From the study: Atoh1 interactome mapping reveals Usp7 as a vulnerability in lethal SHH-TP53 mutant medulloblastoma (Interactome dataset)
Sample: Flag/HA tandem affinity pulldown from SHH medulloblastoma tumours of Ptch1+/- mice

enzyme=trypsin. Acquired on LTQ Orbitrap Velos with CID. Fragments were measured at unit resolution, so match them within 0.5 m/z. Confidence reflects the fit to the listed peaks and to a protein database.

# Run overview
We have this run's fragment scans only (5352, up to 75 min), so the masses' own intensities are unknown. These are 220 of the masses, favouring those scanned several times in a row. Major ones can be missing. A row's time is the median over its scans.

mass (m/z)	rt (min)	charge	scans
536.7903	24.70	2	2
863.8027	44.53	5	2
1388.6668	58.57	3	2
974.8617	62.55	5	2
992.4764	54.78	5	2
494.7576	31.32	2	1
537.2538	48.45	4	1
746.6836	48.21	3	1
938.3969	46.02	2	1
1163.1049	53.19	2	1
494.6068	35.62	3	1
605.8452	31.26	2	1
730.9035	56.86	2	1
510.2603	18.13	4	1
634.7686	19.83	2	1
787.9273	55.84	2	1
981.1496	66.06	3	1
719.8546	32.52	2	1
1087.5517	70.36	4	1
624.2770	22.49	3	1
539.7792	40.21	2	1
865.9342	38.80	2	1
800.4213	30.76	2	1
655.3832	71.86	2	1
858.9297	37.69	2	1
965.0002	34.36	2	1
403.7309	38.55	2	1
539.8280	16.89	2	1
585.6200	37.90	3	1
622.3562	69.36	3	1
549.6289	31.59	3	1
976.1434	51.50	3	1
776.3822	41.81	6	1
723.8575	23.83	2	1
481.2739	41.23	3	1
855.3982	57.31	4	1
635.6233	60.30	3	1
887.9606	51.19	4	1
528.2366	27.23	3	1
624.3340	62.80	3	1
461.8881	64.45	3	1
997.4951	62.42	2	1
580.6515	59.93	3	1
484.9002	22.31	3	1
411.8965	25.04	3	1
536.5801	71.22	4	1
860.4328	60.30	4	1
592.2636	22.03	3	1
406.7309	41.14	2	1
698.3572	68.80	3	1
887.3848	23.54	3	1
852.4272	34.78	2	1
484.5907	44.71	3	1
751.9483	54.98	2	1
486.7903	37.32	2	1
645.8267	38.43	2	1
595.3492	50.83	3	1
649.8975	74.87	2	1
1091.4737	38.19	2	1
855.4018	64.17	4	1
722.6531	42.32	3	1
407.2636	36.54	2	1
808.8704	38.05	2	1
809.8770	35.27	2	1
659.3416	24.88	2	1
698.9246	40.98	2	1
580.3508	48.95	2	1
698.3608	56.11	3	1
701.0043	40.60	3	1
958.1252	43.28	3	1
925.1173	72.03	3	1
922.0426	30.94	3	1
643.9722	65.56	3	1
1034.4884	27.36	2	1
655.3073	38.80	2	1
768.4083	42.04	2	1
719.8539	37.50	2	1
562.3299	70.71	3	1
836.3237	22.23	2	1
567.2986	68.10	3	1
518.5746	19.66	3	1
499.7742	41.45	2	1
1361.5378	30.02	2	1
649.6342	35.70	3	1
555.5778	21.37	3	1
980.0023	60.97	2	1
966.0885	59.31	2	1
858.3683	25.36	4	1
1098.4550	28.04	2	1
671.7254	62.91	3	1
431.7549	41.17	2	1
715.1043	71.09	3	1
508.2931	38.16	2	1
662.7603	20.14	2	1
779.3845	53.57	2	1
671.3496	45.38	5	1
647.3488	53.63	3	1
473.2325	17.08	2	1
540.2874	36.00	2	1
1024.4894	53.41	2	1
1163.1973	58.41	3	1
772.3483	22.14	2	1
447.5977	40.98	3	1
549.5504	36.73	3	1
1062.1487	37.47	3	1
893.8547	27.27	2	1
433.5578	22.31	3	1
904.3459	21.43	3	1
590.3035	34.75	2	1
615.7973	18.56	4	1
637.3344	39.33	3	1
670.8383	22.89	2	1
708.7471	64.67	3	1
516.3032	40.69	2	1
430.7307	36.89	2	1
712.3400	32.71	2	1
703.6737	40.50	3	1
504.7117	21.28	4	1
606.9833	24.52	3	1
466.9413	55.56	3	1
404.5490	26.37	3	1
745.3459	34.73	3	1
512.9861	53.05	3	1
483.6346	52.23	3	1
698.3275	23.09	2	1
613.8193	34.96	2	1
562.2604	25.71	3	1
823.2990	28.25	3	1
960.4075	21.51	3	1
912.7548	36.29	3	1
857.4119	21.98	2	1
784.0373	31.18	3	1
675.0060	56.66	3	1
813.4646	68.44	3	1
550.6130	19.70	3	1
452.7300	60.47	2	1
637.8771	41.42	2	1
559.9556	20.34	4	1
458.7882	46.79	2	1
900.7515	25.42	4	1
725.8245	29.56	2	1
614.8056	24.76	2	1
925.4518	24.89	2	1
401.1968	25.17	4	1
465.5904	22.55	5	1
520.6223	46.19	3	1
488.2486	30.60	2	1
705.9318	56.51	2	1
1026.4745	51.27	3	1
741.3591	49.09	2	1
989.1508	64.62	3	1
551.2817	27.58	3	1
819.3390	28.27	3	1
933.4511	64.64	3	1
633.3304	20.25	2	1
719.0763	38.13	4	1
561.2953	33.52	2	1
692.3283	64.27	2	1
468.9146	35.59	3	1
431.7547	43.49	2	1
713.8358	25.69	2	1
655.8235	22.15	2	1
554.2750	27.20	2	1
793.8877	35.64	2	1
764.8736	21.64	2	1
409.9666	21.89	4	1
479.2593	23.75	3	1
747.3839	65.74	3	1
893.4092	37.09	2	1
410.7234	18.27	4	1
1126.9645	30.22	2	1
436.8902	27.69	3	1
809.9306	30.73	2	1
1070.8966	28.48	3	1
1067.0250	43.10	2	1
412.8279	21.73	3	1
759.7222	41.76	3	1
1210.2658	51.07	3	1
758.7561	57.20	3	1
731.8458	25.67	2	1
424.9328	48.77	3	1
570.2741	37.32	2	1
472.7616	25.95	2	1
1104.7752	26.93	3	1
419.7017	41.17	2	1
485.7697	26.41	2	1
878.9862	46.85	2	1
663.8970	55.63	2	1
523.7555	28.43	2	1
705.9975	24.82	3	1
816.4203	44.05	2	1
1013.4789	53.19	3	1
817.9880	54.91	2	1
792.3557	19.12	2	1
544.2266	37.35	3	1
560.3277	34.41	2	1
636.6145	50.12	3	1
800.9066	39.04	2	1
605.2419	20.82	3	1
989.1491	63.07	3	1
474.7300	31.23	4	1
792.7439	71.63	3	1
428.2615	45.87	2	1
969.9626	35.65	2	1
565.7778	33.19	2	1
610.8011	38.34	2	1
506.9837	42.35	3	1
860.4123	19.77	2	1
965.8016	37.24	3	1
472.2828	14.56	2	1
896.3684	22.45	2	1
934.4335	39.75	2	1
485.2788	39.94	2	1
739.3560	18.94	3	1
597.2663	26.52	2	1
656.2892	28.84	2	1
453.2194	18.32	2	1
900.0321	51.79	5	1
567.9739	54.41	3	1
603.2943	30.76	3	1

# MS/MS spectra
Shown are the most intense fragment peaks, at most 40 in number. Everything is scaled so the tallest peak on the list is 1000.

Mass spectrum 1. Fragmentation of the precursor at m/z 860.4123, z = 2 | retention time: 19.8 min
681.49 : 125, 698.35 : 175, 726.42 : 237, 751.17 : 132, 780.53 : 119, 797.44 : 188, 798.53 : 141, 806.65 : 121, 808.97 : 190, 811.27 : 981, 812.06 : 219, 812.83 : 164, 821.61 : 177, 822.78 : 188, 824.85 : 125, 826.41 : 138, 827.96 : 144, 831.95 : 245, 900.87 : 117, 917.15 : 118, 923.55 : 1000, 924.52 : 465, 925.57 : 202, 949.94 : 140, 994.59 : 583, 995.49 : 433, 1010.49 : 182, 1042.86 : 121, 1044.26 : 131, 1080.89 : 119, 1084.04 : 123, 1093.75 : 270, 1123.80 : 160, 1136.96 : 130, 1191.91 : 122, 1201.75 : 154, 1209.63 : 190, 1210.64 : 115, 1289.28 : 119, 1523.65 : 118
Interpretation: VPEGQSQAPSSTSTSTR
Chance of being right: 90%
Source protein: A-kinase anchor protein 13 (Akap13, E9Q394)
Fragment annotation: 726.42 (b7), 797.44 (b8), 811.27 (y16++), 826.41 (y8), 923.55 (y9), 924.52 (y9 13C), 994.59 (y10), 995.49 (y10 13C), 1209.63 (y12), 1210.64 (y12 13C), 1523.65 (y15)

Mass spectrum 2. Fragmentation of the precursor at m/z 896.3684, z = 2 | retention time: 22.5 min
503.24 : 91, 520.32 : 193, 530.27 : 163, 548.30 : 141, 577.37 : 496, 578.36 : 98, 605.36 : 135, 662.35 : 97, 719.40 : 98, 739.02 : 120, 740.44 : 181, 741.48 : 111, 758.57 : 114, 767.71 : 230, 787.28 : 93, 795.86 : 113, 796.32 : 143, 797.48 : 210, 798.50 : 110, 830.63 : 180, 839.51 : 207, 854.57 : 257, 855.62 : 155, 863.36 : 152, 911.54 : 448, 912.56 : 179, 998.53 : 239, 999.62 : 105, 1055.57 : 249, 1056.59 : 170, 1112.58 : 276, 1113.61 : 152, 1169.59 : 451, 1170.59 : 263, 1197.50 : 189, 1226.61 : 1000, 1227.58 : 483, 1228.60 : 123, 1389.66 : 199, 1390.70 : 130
Interpretation: GGSGGSYGGGGSGGGYGGGSGSR
Chance of being right: 99%
Source protein: Keratin, type I cytoskeletal 9 (KRT9, P35527, Homo sapiens) (or a close relative), a common contaminant
Fragment annotation: 503.24 (y6-NH3), 520.32 (y6), 548.30 (b7-H2O), 577.37 (y7), 578.36 (y7 13C), 605.36 (b8-H2O), 662.35 (b9-H2O), 719.40 (b10-H2O), 739.02 (y18++), 740.44 (y8), 741.48 (y8 13C), 758.57 (y19-H2O++), 767.71 (y19++), 795.86 (y20++), 797.48 (y9), 798.50 (y9 13C), 830.63 (y21-H2O++), 839.51 (y21++), 854.57 (y10), 855.62 (y10 13C), 863.36 (b12-H2O), 911.54 (y11), 912.56 (y11 13C), 998.53 (y12), 999.62 (y12 13C), 1055.57 (y13), 1056.59 (y13 13C), 1112.58 (y14), 1113.61 (y14 13C), 1169.59 (y15), 1170.59 (y15 13C), 1197.50 (b16-H2O), 1226.61 (y16), 1227.58 (y16 13C), 1389.66 (y17), 1390.70 (y17 13C)

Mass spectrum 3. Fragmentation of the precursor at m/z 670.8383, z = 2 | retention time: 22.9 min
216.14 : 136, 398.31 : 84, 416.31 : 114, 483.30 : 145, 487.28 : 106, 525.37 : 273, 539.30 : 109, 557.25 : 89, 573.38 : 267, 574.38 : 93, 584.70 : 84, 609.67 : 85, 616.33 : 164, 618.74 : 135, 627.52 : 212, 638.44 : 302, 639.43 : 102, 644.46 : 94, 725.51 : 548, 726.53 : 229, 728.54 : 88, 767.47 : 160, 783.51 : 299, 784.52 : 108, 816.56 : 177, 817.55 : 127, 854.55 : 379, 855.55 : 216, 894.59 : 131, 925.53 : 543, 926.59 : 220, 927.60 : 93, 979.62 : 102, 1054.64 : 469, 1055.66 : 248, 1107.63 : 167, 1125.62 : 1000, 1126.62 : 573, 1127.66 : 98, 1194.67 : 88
Interpretation: SKAEAESLYQSK
Chance of being right: 99%
Source protein: Keratin, type II cytoskeletal 1 (KRT1, P04264, Homo sapiens) (or a close relative), a common contaminant
Fragment annotation: 216.14 (b2), 398.31 (b4-H2O), 416.31 (b4), 487.28 (b5), 525.37 (y4), 616.33 (b6), 627.52 (y11++), 638.44 (y5), 639.43 (y5 13C), 725.51 (y6), 726.53 (y6 13C), 816.56 (b8), 854.55 (y7), 855.55 (y7 13C), 925.53 (y8), 926.59 (y8 13C), 979.62 (b9), 1054.64 (y9), 1055.66 (y9 13C), 1107.63 (b10), 1125.62 (y10), 1126.62 (y10 13C), 1194.67 (b11)

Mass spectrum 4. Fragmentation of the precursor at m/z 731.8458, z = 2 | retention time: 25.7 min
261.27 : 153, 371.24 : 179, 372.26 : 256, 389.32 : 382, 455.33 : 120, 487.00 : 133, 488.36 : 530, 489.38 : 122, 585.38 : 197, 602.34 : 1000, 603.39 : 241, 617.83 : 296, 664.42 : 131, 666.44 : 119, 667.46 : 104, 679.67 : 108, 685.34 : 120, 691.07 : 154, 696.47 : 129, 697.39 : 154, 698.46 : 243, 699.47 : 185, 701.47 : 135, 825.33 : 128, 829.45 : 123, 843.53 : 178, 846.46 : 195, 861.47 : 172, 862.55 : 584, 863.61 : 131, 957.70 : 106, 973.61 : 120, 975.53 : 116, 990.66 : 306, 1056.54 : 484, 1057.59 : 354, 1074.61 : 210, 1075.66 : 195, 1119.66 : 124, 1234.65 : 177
Interpretation: EVDEQM[+15.9949]LNVQNK
Chance of being right: 99%
Source protein: Tubulin beta-5 chain (Tubb5, P99024) (or a close relative)
Fragment annotation: 261.27 (y2), 371.24 (y3-H2O), 372.26 (y3-NH3), 389.32 (y3), 455.33 (b4-H2O), 488.36 (y4), 489.38 (y4 13C), 585.38 (y5-NH3), 602.34 (y5), 603.39 (y5 13C), 617.83 (y10++), 698.46 (y6-NH3), 843.53 (b7-H2O), 861.47 (b7), 862.55 (y7), 863.61 (y7 13C), 973.61 (y8-NH3), 975.53 (b8), 990.66 (y8), 1056.54 (b9-H2O), 1057.59 (b9-H2O 13C), 1074.61 (b9), 1119.66 (y9), 1234.65 (y10)

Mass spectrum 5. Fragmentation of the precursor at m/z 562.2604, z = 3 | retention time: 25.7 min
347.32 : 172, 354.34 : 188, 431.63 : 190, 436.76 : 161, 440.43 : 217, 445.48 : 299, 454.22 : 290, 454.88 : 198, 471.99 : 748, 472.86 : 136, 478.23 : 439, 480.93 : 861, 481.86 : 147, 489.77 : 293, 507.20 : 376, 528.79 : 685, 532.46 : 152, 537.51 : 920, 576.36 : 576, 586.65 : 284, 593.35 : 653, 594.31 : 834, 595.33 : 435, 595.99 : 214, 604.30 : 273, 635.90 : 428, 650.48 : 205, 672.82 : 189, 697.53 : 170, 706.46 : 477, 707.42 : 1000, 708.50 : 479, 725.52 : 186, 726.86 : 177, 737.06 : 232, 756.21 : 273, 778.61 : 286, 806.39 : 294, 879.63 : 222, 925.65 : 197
Interpretation: HTGPNSPDTANDGFVR
Chance of being right: 99%
Source protein: Heterogeneous nuclear ribonucleoprotein H (Hnrnph1, O35737) (or a close relative)
Fragment annotation: 354.34 (y6++), 440.43 (y8++), 445.48 (b9-H2O++), 454.22 (b9++), 478.23 (y4), 480.93 (b10-H2O++), 489.77 (b10++), 507.20 (b5), 576.36 (y5-NH3 or b6-H2O), 593.35 (y5), 594.31 (b6), 595.33 (b6 13C), 604.30 (b12++), 697.53 (b14-H2O++), 706.46 (b14++), 707.42 (y6), 708.50 (y6 13C), 756.21 (b15++), 806.39 (b8)

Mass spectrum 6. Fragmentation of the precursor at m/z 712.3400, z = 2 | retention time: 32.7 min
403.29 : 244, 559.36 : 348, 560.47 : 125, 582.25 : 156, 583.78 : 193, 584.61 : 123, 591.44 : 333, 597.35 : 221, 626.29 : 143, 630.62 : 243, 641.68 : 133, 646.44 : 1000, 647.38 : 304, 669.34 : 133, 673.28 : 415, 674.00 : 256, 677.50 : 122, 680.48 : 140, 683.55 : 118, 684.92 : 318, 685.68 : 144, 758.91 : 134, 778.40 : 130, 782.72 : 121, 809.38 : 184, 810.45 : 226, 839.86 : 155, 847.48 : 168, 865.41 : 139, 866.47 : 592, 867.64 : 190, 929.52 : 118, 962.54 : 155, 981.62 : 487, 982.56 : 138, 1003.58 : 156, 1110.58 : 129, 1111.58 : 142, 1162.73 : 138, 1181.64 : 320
Interpretation: ELAEDGYSGVEVR
Chance of being right: 99%
Source protein: Small ribosomal subunit protein uS3 (Rps3, P62908)
Fragment annotation: 403.29 (y3), 559.36 (y5), 560.47 (y5 13C), 591.44 (y11++), 597.35 (b6-H2O), 646.44 (y6), 647.38 (y6 13C), 778.40 (b7), 809.38 (y7), 847.48 (b8-H2O), 865.41 (b8), 866.47 (y8), 867.64 (y8 13C), 981.62 (y9), 982.56 (y9 13C), 1003.58 (b10-H2O), 1110.58 (y10), 1181.64 (y11)

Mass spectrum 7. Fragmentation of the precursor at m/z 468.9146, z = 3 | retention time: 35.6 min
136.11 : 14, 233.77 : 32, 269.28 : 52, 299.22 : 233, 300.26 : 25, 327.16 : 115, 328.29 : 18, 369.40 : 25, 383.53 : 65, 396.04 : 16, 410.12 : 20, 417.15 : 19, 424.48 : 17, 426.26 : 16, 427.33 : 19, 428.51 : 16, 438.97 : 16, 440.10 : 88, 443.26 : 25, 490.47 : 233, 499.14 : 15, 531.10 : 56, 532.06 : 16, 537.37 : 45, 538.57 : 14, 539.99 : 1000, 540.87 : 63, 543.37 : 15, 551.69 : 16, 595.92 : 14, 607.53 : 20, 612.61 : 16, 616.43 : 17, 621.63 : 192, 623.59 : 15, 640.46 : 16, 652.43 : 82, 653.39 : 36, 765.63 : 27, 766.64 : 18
Interpretation: YYVTIIDAPGHR
Chance of being right: 99%
Source protein: Elongation factor 1-alpha 1 (Eef1a1, P10126)
Fragment annotation: 233.77 (y4++), 269.28 (y5++), 299.22 (a2), 327.16 (b2), 369.40 (y3), 383.53 (y7++), 440.10 (y8++), 490.47 (y9++), 531.10 (y10-H2O++), 537.37 (y5), 539.99 (y10++), 621.63 (y11++), 652.43 (y6), 653.39 (y6 13C), 765.63 (y7)

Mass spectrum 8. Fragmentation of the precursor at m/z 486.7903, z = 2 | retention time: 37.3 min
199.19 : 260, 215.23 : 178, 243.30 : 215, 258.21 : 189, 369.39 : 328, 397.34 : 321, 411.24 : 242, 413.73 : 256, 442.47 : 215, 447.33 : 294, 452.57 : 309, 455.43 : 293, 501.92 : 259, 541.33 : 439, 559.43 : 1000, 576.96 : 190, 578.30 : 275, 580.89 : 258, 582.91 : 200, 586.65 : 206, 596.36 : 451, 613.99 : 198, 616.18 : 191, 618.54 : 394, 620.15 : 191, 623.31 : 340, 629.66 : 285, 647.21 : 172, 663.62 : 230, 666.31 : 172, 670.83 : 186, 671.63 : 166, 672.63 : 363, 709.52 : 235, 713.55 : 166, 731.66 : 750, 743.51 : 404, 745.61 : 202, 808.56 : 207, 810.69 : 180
Interpretation: QTALAELVK
Chance of being right: 98%
Source protein: Albumin (Alb, P07724)
Fragment annotation: 559.43 (y5), 596.36 (b6-H2O), 672.63 (y6), 709.52 (b7-H2O), 743.51 (y7), 808.56 (b8-H2O)

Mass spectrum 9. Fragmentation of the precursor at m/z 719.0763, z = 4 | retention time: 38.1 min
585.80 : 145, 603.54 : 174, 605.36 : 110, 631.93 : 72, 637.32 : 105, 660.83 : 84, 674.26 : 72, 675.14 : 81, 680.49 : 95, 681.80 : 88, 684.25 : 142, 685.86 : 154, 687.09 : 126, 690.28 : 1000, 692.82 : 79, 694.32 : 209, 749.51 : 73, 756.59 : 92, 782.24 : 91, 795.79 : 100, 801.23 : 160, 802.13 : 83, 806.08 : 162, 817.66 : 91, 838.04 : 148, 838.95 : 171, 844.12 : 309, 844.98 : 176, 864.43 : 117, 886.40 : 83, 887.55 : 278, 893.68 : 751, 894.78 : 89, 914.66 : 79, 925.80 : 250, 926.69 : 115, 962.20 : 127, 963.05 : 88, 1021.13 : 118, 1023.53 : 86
Interpretation: VPFDAATLHTSTAMAAQHGMDDDGTGQK
Chance of being right: 90%
Source protein: Gelsolin (Gsn, P13020)
Fragment annotation: 605.36 (y6), 674.26 (a7), 680.49 (y13++ or b20+++), 684.25 (b7-H2O), 844.12 (y25+++), 1023.53 (y10)

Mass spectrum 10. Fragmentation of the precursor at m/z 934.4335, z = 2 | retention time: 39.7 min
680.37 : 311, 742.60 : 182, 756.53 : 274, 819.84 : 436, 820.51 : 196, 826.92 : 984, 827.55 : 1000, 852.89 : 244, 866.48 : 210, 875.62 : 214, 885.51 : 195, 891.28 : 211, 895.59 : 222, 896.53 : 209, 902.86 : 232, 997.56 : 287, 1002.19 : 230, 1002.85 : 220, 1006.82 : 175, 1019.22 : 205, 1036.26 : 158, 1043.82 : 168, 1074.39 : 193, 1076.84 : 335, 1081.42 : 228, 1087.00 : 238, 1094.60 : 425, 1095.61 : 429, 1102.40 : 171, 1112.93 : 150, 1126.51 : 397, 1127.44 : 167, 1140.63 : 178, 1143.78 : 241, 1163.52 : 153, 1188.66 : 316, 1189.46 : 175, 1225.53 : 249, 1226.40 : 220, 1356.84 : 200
Interpretation: SKPGAAMVEMADGYAVDR
Chance of being right: 90%
Source protein: Heterogeneous nuclear ribonucleoprotein L (Hnrnpl, Q8R081)
Fragment annotation: 680.37 (y6), 742.60 (b8), 826.92 (y16++), 866.48 (y8), 891.28 (y17++), 997.56 (y9), 1126.51 (y10), 1127.44 (y10 13C), 1188.66 (b12), 1189.46 (b12 13C), 1225.53 (y11), 1226.40 (y11 13C), 1356.84 (y12)

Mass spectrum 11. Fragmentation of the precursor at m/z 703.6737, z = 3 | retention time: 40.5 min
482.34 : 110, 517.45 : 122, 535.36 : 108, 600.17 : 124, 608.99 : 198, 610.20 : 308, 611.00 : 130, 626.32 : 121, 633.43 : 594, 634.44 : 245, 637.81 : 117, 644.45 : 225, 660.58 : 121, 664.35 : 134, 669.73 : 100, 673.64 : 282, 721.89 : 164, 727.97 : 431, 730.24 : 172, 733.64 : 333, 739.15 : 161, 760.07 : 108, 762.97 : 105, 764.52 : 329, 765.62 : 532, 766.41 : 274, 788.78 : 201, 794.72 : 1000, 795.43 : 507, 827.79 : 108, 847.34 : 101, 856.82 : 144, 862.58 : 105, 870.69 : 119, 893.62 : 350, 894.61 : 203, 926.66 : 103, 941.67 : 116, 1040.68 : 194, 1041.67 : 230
Interpretation: EKDRDPEAQFEMPYVVR
Chance of being right: 99%
Source protein: Protein arginine N-methyltransferase 5 (Prmt5, Q8CIG8)
Fragment annotation: 535.36 (b9++), 608.99 (b10++), 633.43 (y5), 634.44 (y5 13C), 644.45 (b5), 673.64 (b11++), 733.64 (y12++), 739.15 (b12++), 764.52 (y6), 893.62 (y7), 894.61 (y7 13C), 926.66 (y15++), 941.67 (b8), 1040.68 (y8)

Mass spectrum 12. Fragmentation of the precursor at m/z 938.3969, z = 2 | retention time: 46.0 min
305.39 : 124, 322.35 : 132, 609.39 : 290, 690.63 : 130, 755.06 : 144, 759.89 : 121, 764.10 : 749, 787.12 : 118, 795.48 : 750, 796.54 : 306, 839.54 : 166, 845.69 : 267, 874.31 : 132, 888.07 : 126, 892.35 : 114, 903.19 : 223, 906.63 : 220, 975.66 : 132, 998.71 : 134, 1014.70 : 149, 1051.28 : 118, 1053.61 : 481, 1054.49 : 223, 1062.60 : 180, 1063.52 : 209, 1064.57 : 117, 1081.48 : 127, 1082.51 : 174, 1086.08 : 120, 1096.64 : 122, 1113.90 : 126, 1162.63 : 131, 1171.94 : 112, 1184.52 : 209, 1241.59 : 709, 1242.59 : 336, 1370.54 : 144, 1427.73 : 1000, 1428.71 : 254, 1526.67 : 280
Interpretation: WYVGEGMEEGEFSEAR
Chance of being right: 99%
Source protein: Tubulin alpha-1A chain (Tuba1a, P68369) (or a close relative)
Fragment annotation: 322.35 (a2), 609.39 (y5), 755.06 (y14-H2O++), 764.10 (y14++), 795.48 (y7), 796.54 (y7 13C), 845.69 (y15++), 1053.61 (y9), 1054.49 (y9 13C), 1063.52 (b9-H2O), 1064.57 (b9-H2O 13C), 1081.48 (b9), 1184.52 (y10), 1241.59 (y11), 1242.59 (y11 13C), 1370.54 (y12), 1427.73 (y13), 1428.71 (y13 13C), 1526.67 (y14)

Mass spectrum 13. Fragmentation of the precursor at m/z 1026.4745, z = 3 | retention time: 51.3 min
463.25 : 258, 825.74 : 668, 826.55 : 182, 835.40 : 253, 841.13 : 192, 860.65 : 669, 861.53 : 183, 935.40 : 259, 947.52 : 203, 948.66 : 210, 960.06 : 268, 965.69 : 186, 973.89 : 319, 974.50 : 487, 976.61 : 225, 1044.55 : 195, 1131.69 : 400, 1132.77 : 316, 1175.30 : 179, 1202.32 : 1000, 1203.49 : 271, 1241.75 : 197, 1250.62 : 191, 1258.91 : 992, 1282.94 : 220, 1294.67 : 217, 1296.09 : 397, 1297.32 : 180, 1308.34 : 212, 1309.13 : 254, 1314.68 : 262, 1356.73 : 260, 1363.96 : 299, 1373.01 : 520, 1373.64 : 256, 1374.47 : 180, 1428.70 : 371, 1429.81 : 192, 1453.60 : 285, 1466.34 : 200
Interpretation: FWEVISDEHGIDPSGNYVGDSDLQLER
Chance of being right: 90%
Source protein: Tubulin beta-3 chain (Tubb3, Q9ERD7)
Fragment annotation: 463.25 (b3), 825.74 (y15++), 835.40 (b15++), 860.65 (y7), 861.53 (y7 13C), 973.89 (b17++), 1131.69 (y10), 1132.77 (y10 13C), 1202.32 (y22++), 1258.91 (y23++), 1294.67 (y11), 1308.34 (y24++), 1373.01 (y25++), 1428.70 (b12), 1429.81 (b12 13C)

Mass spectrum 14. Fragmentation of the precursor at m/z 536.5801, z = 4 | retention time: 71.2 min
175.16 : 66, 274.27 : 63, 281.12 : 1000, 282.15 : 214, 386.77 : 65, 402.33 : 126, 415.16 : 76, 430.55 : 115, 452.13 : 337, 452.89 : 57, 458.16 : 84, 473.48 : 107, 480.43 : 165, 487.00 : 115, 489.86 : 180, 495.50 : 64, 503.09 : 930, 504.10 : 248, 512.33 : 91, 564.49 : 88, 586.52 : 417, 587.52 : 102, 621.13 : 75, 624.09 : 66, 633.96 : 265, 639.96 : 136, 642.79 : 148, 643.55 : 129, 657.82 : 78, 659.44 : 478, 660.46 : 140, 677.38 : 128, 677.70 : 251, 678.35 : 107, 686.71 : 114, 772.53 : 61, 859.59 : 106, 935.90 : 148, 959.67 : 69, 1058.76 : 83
Interpretation: LLILHQAVAVILSLEQQVR
Chance of being right: 99%
Source protein: Transcription factor 4 (Tcf4, Q60722) (or a close relative)
Fragment annotation: 175.16 (y1), 274.27 (y2), 386.77 (y6++), 402.33 (y3), 430.55 (y7++), 480.43 (b9++), 487.00 (y8++), 512.33 (y4-H2O), 564.49 (y15+++), 586.52 (b11++), 633.96 (b12-H2O++ or y17-H2O+++), 639.96 (y17+++), 659.44 (y5), 660.46 (y5 13C), 686.71 (b13++), 859.59 (y7), 935.90 (b17++), 959.67 (b9), 1058.76 (b10)

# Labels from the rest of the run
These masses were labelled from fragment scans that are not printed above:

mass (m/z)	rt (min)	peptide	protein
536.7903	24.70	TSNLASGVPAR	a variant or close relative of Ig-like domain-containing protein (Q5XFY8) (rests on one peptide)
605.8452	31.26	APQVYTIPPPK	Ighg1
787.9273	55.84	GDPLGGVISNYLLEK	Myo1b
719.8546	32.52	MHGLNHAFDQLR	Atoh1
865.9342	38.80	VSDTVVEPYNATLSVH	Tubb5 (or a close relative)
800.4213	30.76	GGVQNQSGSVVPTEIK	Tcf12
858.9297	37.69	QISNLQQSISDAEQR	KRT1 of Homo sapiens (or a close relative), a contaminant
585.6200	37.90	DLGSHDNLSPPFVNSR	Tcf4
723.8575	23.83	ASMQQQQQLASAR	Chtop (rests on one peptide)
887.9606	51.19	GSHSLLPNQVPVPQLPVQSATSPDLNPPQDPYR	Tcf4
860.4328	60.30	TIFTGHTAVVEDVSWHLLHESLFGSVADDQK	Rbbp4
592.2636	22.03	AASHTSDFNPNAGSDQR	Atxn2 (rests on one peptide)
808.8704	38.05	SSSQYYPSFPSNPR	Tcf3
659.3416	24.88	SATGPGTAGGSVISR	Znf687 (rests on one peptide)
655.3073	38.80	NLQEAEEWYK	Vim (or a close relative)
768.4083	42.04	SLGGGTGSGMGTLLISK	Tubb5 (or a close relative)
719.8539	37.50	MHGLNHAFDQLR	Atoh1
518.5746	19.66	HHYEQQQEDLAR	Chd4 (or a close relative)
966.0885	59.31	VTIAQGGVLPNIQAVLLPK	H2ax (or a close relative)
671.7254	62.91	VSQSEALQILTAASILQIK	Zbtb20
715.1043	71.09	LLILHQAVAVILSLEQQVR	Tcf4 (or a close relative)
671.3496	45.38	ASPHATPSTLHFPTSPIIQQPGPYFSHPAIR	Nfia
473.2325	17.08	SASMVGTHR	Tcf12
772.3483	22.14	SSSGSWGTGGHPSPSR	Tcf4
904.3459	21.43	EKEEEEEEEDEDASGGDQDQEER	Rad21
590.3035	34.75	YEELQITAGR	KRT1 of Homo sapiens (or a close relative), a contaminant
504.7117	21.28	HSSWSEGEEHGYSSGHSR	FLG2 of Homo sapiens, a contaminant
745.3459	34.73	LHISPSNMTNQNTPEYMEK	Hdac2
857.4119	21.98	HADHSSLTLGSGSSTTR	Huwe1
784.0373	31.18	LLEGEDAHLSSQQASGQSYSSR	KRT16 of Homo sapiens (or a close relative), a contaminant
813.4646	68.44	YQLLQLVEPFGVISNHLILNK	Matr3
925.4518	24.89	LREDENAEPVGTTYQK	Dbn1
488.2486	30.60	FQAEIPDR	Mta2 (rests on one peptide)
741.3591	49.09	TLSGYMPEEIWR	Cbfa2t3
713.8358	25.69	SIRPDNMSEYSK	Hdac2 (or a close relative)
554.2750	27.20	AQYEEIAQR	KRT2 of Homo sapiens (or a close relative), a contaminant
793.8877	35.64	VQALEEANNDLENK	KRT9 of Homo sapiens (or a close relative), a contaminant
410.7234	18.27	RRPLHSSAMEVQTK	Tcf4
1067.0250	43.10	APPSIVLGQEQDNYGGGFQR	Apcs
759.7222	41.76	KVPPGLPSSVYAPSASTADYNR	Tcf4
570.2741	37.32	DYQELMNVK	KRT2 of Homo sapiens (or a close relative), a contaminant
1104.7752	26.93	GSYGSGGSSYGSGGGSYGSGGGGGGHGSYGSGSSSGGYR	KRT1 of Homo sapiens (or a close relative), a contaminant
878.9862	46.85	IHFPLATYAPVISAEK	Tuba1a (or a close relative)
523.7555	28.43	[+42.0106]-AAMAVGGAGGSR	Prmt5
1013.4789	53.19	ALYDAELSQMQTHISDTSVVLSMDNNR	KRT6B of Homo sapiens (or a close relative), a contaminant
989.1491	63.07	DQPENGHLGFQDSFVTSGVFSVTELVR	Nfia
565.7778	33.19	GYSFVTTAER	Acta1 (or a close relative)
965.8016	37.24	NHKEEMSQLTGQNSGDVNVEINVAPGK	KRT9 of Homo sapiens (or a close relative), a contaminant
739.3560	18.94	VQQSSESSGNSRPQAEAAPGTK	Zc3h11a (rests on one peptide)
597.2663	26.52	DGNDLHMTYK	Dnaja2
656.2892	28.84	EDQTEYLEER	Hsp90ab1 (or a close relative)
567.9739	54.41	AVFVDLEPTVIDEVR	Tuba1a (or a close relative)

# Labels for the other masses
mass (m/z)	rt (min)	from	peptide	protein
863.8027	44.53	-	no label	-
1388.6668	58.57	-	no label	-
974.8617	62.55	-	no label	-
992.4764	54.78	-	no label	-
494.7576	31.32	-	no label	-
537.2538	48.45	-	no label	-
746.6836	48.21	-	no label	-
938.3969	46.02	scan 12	WYVGEGMEEGEFSEAR	Tuba1a (or a close relative)
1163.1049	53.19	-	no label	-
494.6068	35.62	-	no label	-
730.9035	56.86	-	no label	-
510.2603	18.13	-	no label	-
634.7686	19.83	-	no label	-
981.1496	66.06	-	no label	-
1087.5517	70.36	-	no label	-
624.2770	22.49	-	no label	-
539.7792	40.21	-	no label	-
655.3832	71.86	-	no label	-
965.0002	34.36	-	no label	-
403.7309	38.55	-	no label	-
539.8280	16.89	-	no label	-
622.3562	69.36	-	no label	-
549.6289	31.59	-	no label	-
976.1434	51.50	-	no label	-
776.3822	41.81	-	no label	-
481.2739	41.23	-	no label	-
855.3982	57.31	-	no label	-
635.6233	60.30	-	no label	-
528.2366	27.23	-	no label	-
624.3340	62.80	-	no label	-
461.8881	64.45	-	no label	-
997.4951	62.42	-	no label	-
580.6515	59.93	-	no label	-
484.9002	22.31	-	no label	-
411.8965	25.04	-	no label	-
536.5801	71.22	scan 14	LLILHQAVAVILSLEQQVR	Tcf4 (or a close relative)
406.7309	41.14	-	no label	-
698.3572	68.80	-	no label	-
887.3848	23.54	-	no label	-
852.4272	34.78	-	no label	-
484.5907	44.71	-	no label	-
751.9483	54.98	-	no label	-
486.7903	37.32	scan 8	QTALAELVK	Alb
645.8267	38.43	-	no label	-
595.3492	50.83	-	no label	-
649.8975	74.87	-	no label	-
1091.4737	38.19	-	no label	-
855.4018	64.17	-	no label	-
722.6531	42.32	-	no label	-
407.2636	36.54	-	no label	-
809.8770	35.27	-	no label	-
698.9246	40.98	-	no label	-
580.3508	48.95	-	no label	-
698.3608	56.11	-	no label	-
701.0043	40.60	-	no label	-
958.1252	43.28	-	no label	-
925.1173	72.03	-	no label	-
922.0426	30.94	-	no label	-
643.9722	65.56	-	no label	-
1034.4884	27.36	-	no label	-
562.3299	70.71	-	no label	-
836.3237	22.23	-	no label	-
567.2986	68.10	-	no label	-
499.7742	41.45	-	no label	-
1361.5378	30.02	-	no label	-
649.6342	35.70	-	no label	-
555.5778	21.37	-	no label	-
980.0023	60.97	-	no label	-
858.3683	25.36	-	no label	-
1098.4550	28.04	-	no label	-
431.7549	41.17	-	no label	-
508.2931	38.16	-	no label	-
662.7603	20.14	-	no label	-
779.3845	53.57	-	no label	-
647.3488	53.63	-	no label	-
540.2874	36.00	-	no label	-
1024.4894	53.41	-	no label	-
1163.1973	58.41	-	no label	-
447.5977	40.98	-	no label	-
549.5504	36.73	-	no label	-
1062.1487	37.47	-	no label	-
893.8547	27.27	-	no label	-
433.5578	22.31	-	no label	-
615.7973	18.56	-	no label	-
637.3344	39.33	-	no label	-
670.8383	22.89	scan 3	SKAEAESLYQSK	KRT1 of Homo sapiens (or a close relative), a contaminant
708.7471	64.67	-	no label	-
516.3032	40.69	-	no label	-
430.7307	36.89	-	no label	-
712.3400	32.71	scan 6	ELAEDGYSGVEVR	Rps3
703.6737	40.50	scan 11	EKDRDPEAQFEMPYVVR	Prmt5
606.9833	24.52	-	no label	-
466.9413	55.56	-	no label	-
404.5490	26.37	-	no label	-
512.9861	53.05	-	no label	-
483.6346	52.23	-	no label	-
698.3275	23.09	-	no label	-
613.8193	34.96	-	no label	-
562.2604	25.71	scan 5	HTGPNSPDTANDGFVR	Hnrnph1 (or a close relative)
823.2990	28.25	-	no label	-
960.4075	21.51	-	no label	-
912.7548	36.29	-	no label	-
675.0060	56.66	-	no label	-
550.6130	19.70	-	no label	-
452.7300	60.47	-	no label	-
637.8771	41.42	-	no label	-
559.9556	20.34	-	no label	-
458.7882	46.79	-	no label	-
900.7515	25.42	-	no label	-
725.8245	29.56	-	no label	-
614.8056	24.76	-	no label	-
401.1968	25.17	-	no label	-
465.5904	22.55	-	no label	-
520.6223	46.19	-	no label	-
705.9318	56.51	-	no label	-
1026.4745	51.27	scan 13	FWEVISDEHGIDPSGNYVGDSDLQLER	Tubb3
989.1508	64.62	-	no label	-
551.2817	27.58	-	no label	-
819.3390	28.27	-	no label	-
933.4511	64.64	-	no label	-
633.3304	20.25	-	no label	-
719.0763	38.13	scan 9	VPFDAATLHTSTAMAAQHGMDDDGTGQK	Gsn
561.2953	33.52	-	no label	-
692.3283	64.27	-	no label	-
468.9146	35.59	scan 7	YYVTIIDAPGHR	Eef1a1
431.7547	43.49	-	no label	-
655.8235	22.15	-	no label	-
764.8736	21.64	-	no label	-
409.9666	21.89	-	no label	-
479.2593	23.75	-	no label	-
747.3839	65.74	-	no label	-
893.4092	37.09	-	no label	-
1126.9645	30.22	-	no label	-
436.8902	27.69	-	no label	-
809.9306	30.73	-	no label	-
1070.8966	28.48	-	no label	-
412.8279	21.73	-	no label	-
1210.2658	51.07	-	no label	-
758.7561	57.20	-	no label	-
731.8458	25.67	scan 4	EVDEQM[+15.9949]LNVQNK	Tubb5 (or a close relative)
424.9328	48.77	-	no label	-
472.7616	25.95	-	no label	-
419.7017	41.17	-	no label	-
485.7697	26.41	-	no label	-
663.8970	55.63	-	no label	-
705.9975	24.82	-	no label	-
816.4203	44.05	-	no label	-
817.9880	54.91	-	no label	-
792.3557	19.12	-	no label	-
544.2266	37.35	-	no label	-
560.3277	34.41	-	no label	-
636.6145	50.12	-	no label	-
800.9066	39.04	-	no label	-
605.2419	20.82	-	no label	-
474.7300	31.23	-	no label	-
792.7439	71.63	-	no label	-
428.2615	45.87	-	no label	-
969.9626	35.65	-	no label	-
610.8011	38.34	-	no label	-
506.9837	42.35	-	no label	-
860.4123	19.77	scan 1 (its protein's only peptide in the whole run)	VPEGQSQAPSSTSTSTR	Akap13 (rests on one peptide)
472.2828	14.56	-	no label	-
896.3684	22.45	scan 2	GGSGGSYGGGGSGGGYGGGSGSR	KRT9 of Homo sapiens (or a close relative), a contaminant
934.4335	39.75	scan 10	SKPGAAMVEMADGYAVDR	Hnrnpl
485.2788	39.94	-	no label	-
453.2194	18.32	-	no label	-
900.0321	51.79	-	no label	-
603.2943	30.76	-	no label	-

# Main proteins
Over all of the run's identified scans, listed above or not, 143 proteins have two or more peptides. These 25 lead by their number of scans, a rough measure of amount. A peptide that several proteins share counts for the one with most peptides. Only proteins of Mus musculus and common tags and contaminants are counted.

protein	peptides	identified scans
Transcription factor Atoh1 (Atoh1, P48985)	20	113
Actin, cytoplasmic 2 (Actg1, P63260) (or a close relative)	21	81
Ig gamma-1 chain C region, membrane-bound form (Ighg1, P01869)	17	81
Keratin, type II cytoskeletal 1 (KRT1, P04264, Homo sapiens), a common contaminant	24	72
Transcription factor 4 (Tcf4, Q60722)	26	71
Keratin, type I cytoskeletal 10 (KRT10, P13645, Homo sapiens), a common contaminant	25	71
Tubulin alpha-1A chain (Tuba1a, P68369) (or a close relative)	17	69
Tubulin beta-5 chain (Tubb5, P99024)	19	67
Keratin, type I cytoskeletal 9 (KRT9, P35527, Homo sapiens), a common contaminant	24	52
Keratin, type II cytoskeletal 2 epidermal (KRT2, P35908, Homo sapiens), a common contaminant	26	40
Nuclear factor 1 A-type (Nfia, Q02780)	17	33
Anti-colorectal carcinoma light chain (Q7TS98)	9	33
Transcription factor 12 (Tcf12, Q61286)	17	26
Heat shock cognate 71 kDa protein (Hspa8, P63017)	15	25
Keratin, type I cytoskeletal 16 (KRT16, P08779, Homo sapiens), a common contaminant	16	24
Transcription factor E2-alpha (Tcf3, P15806)	13	22
E3 ubiquitin-protein ligase HUWE1 (Huwe1, Q7TMY8)	18	21
Histone H4 (H4c1, P62806)	5	20
Heterogeneous nuclear ribonucleoprotein U (Hnrnpu, Q8VEK3)	11	18
Heterogeneous nuclear ribonucleoprotein M (Hnrnpm, Q9D0E1)	14	16
Elongation factor 1-alpha 1 (Eef1a1, P10126)	9	16
Lamin-B1 (Lmnb1, P14733)	14	15
Thyroid hormone receptor-associated protein 3 (Thrap3, Q569Z6)	12	15
Matrin-3 (Matr3, Q8K310)	10	15
Histone H2AX (H2ax, P27661) (or a close relative)	6	15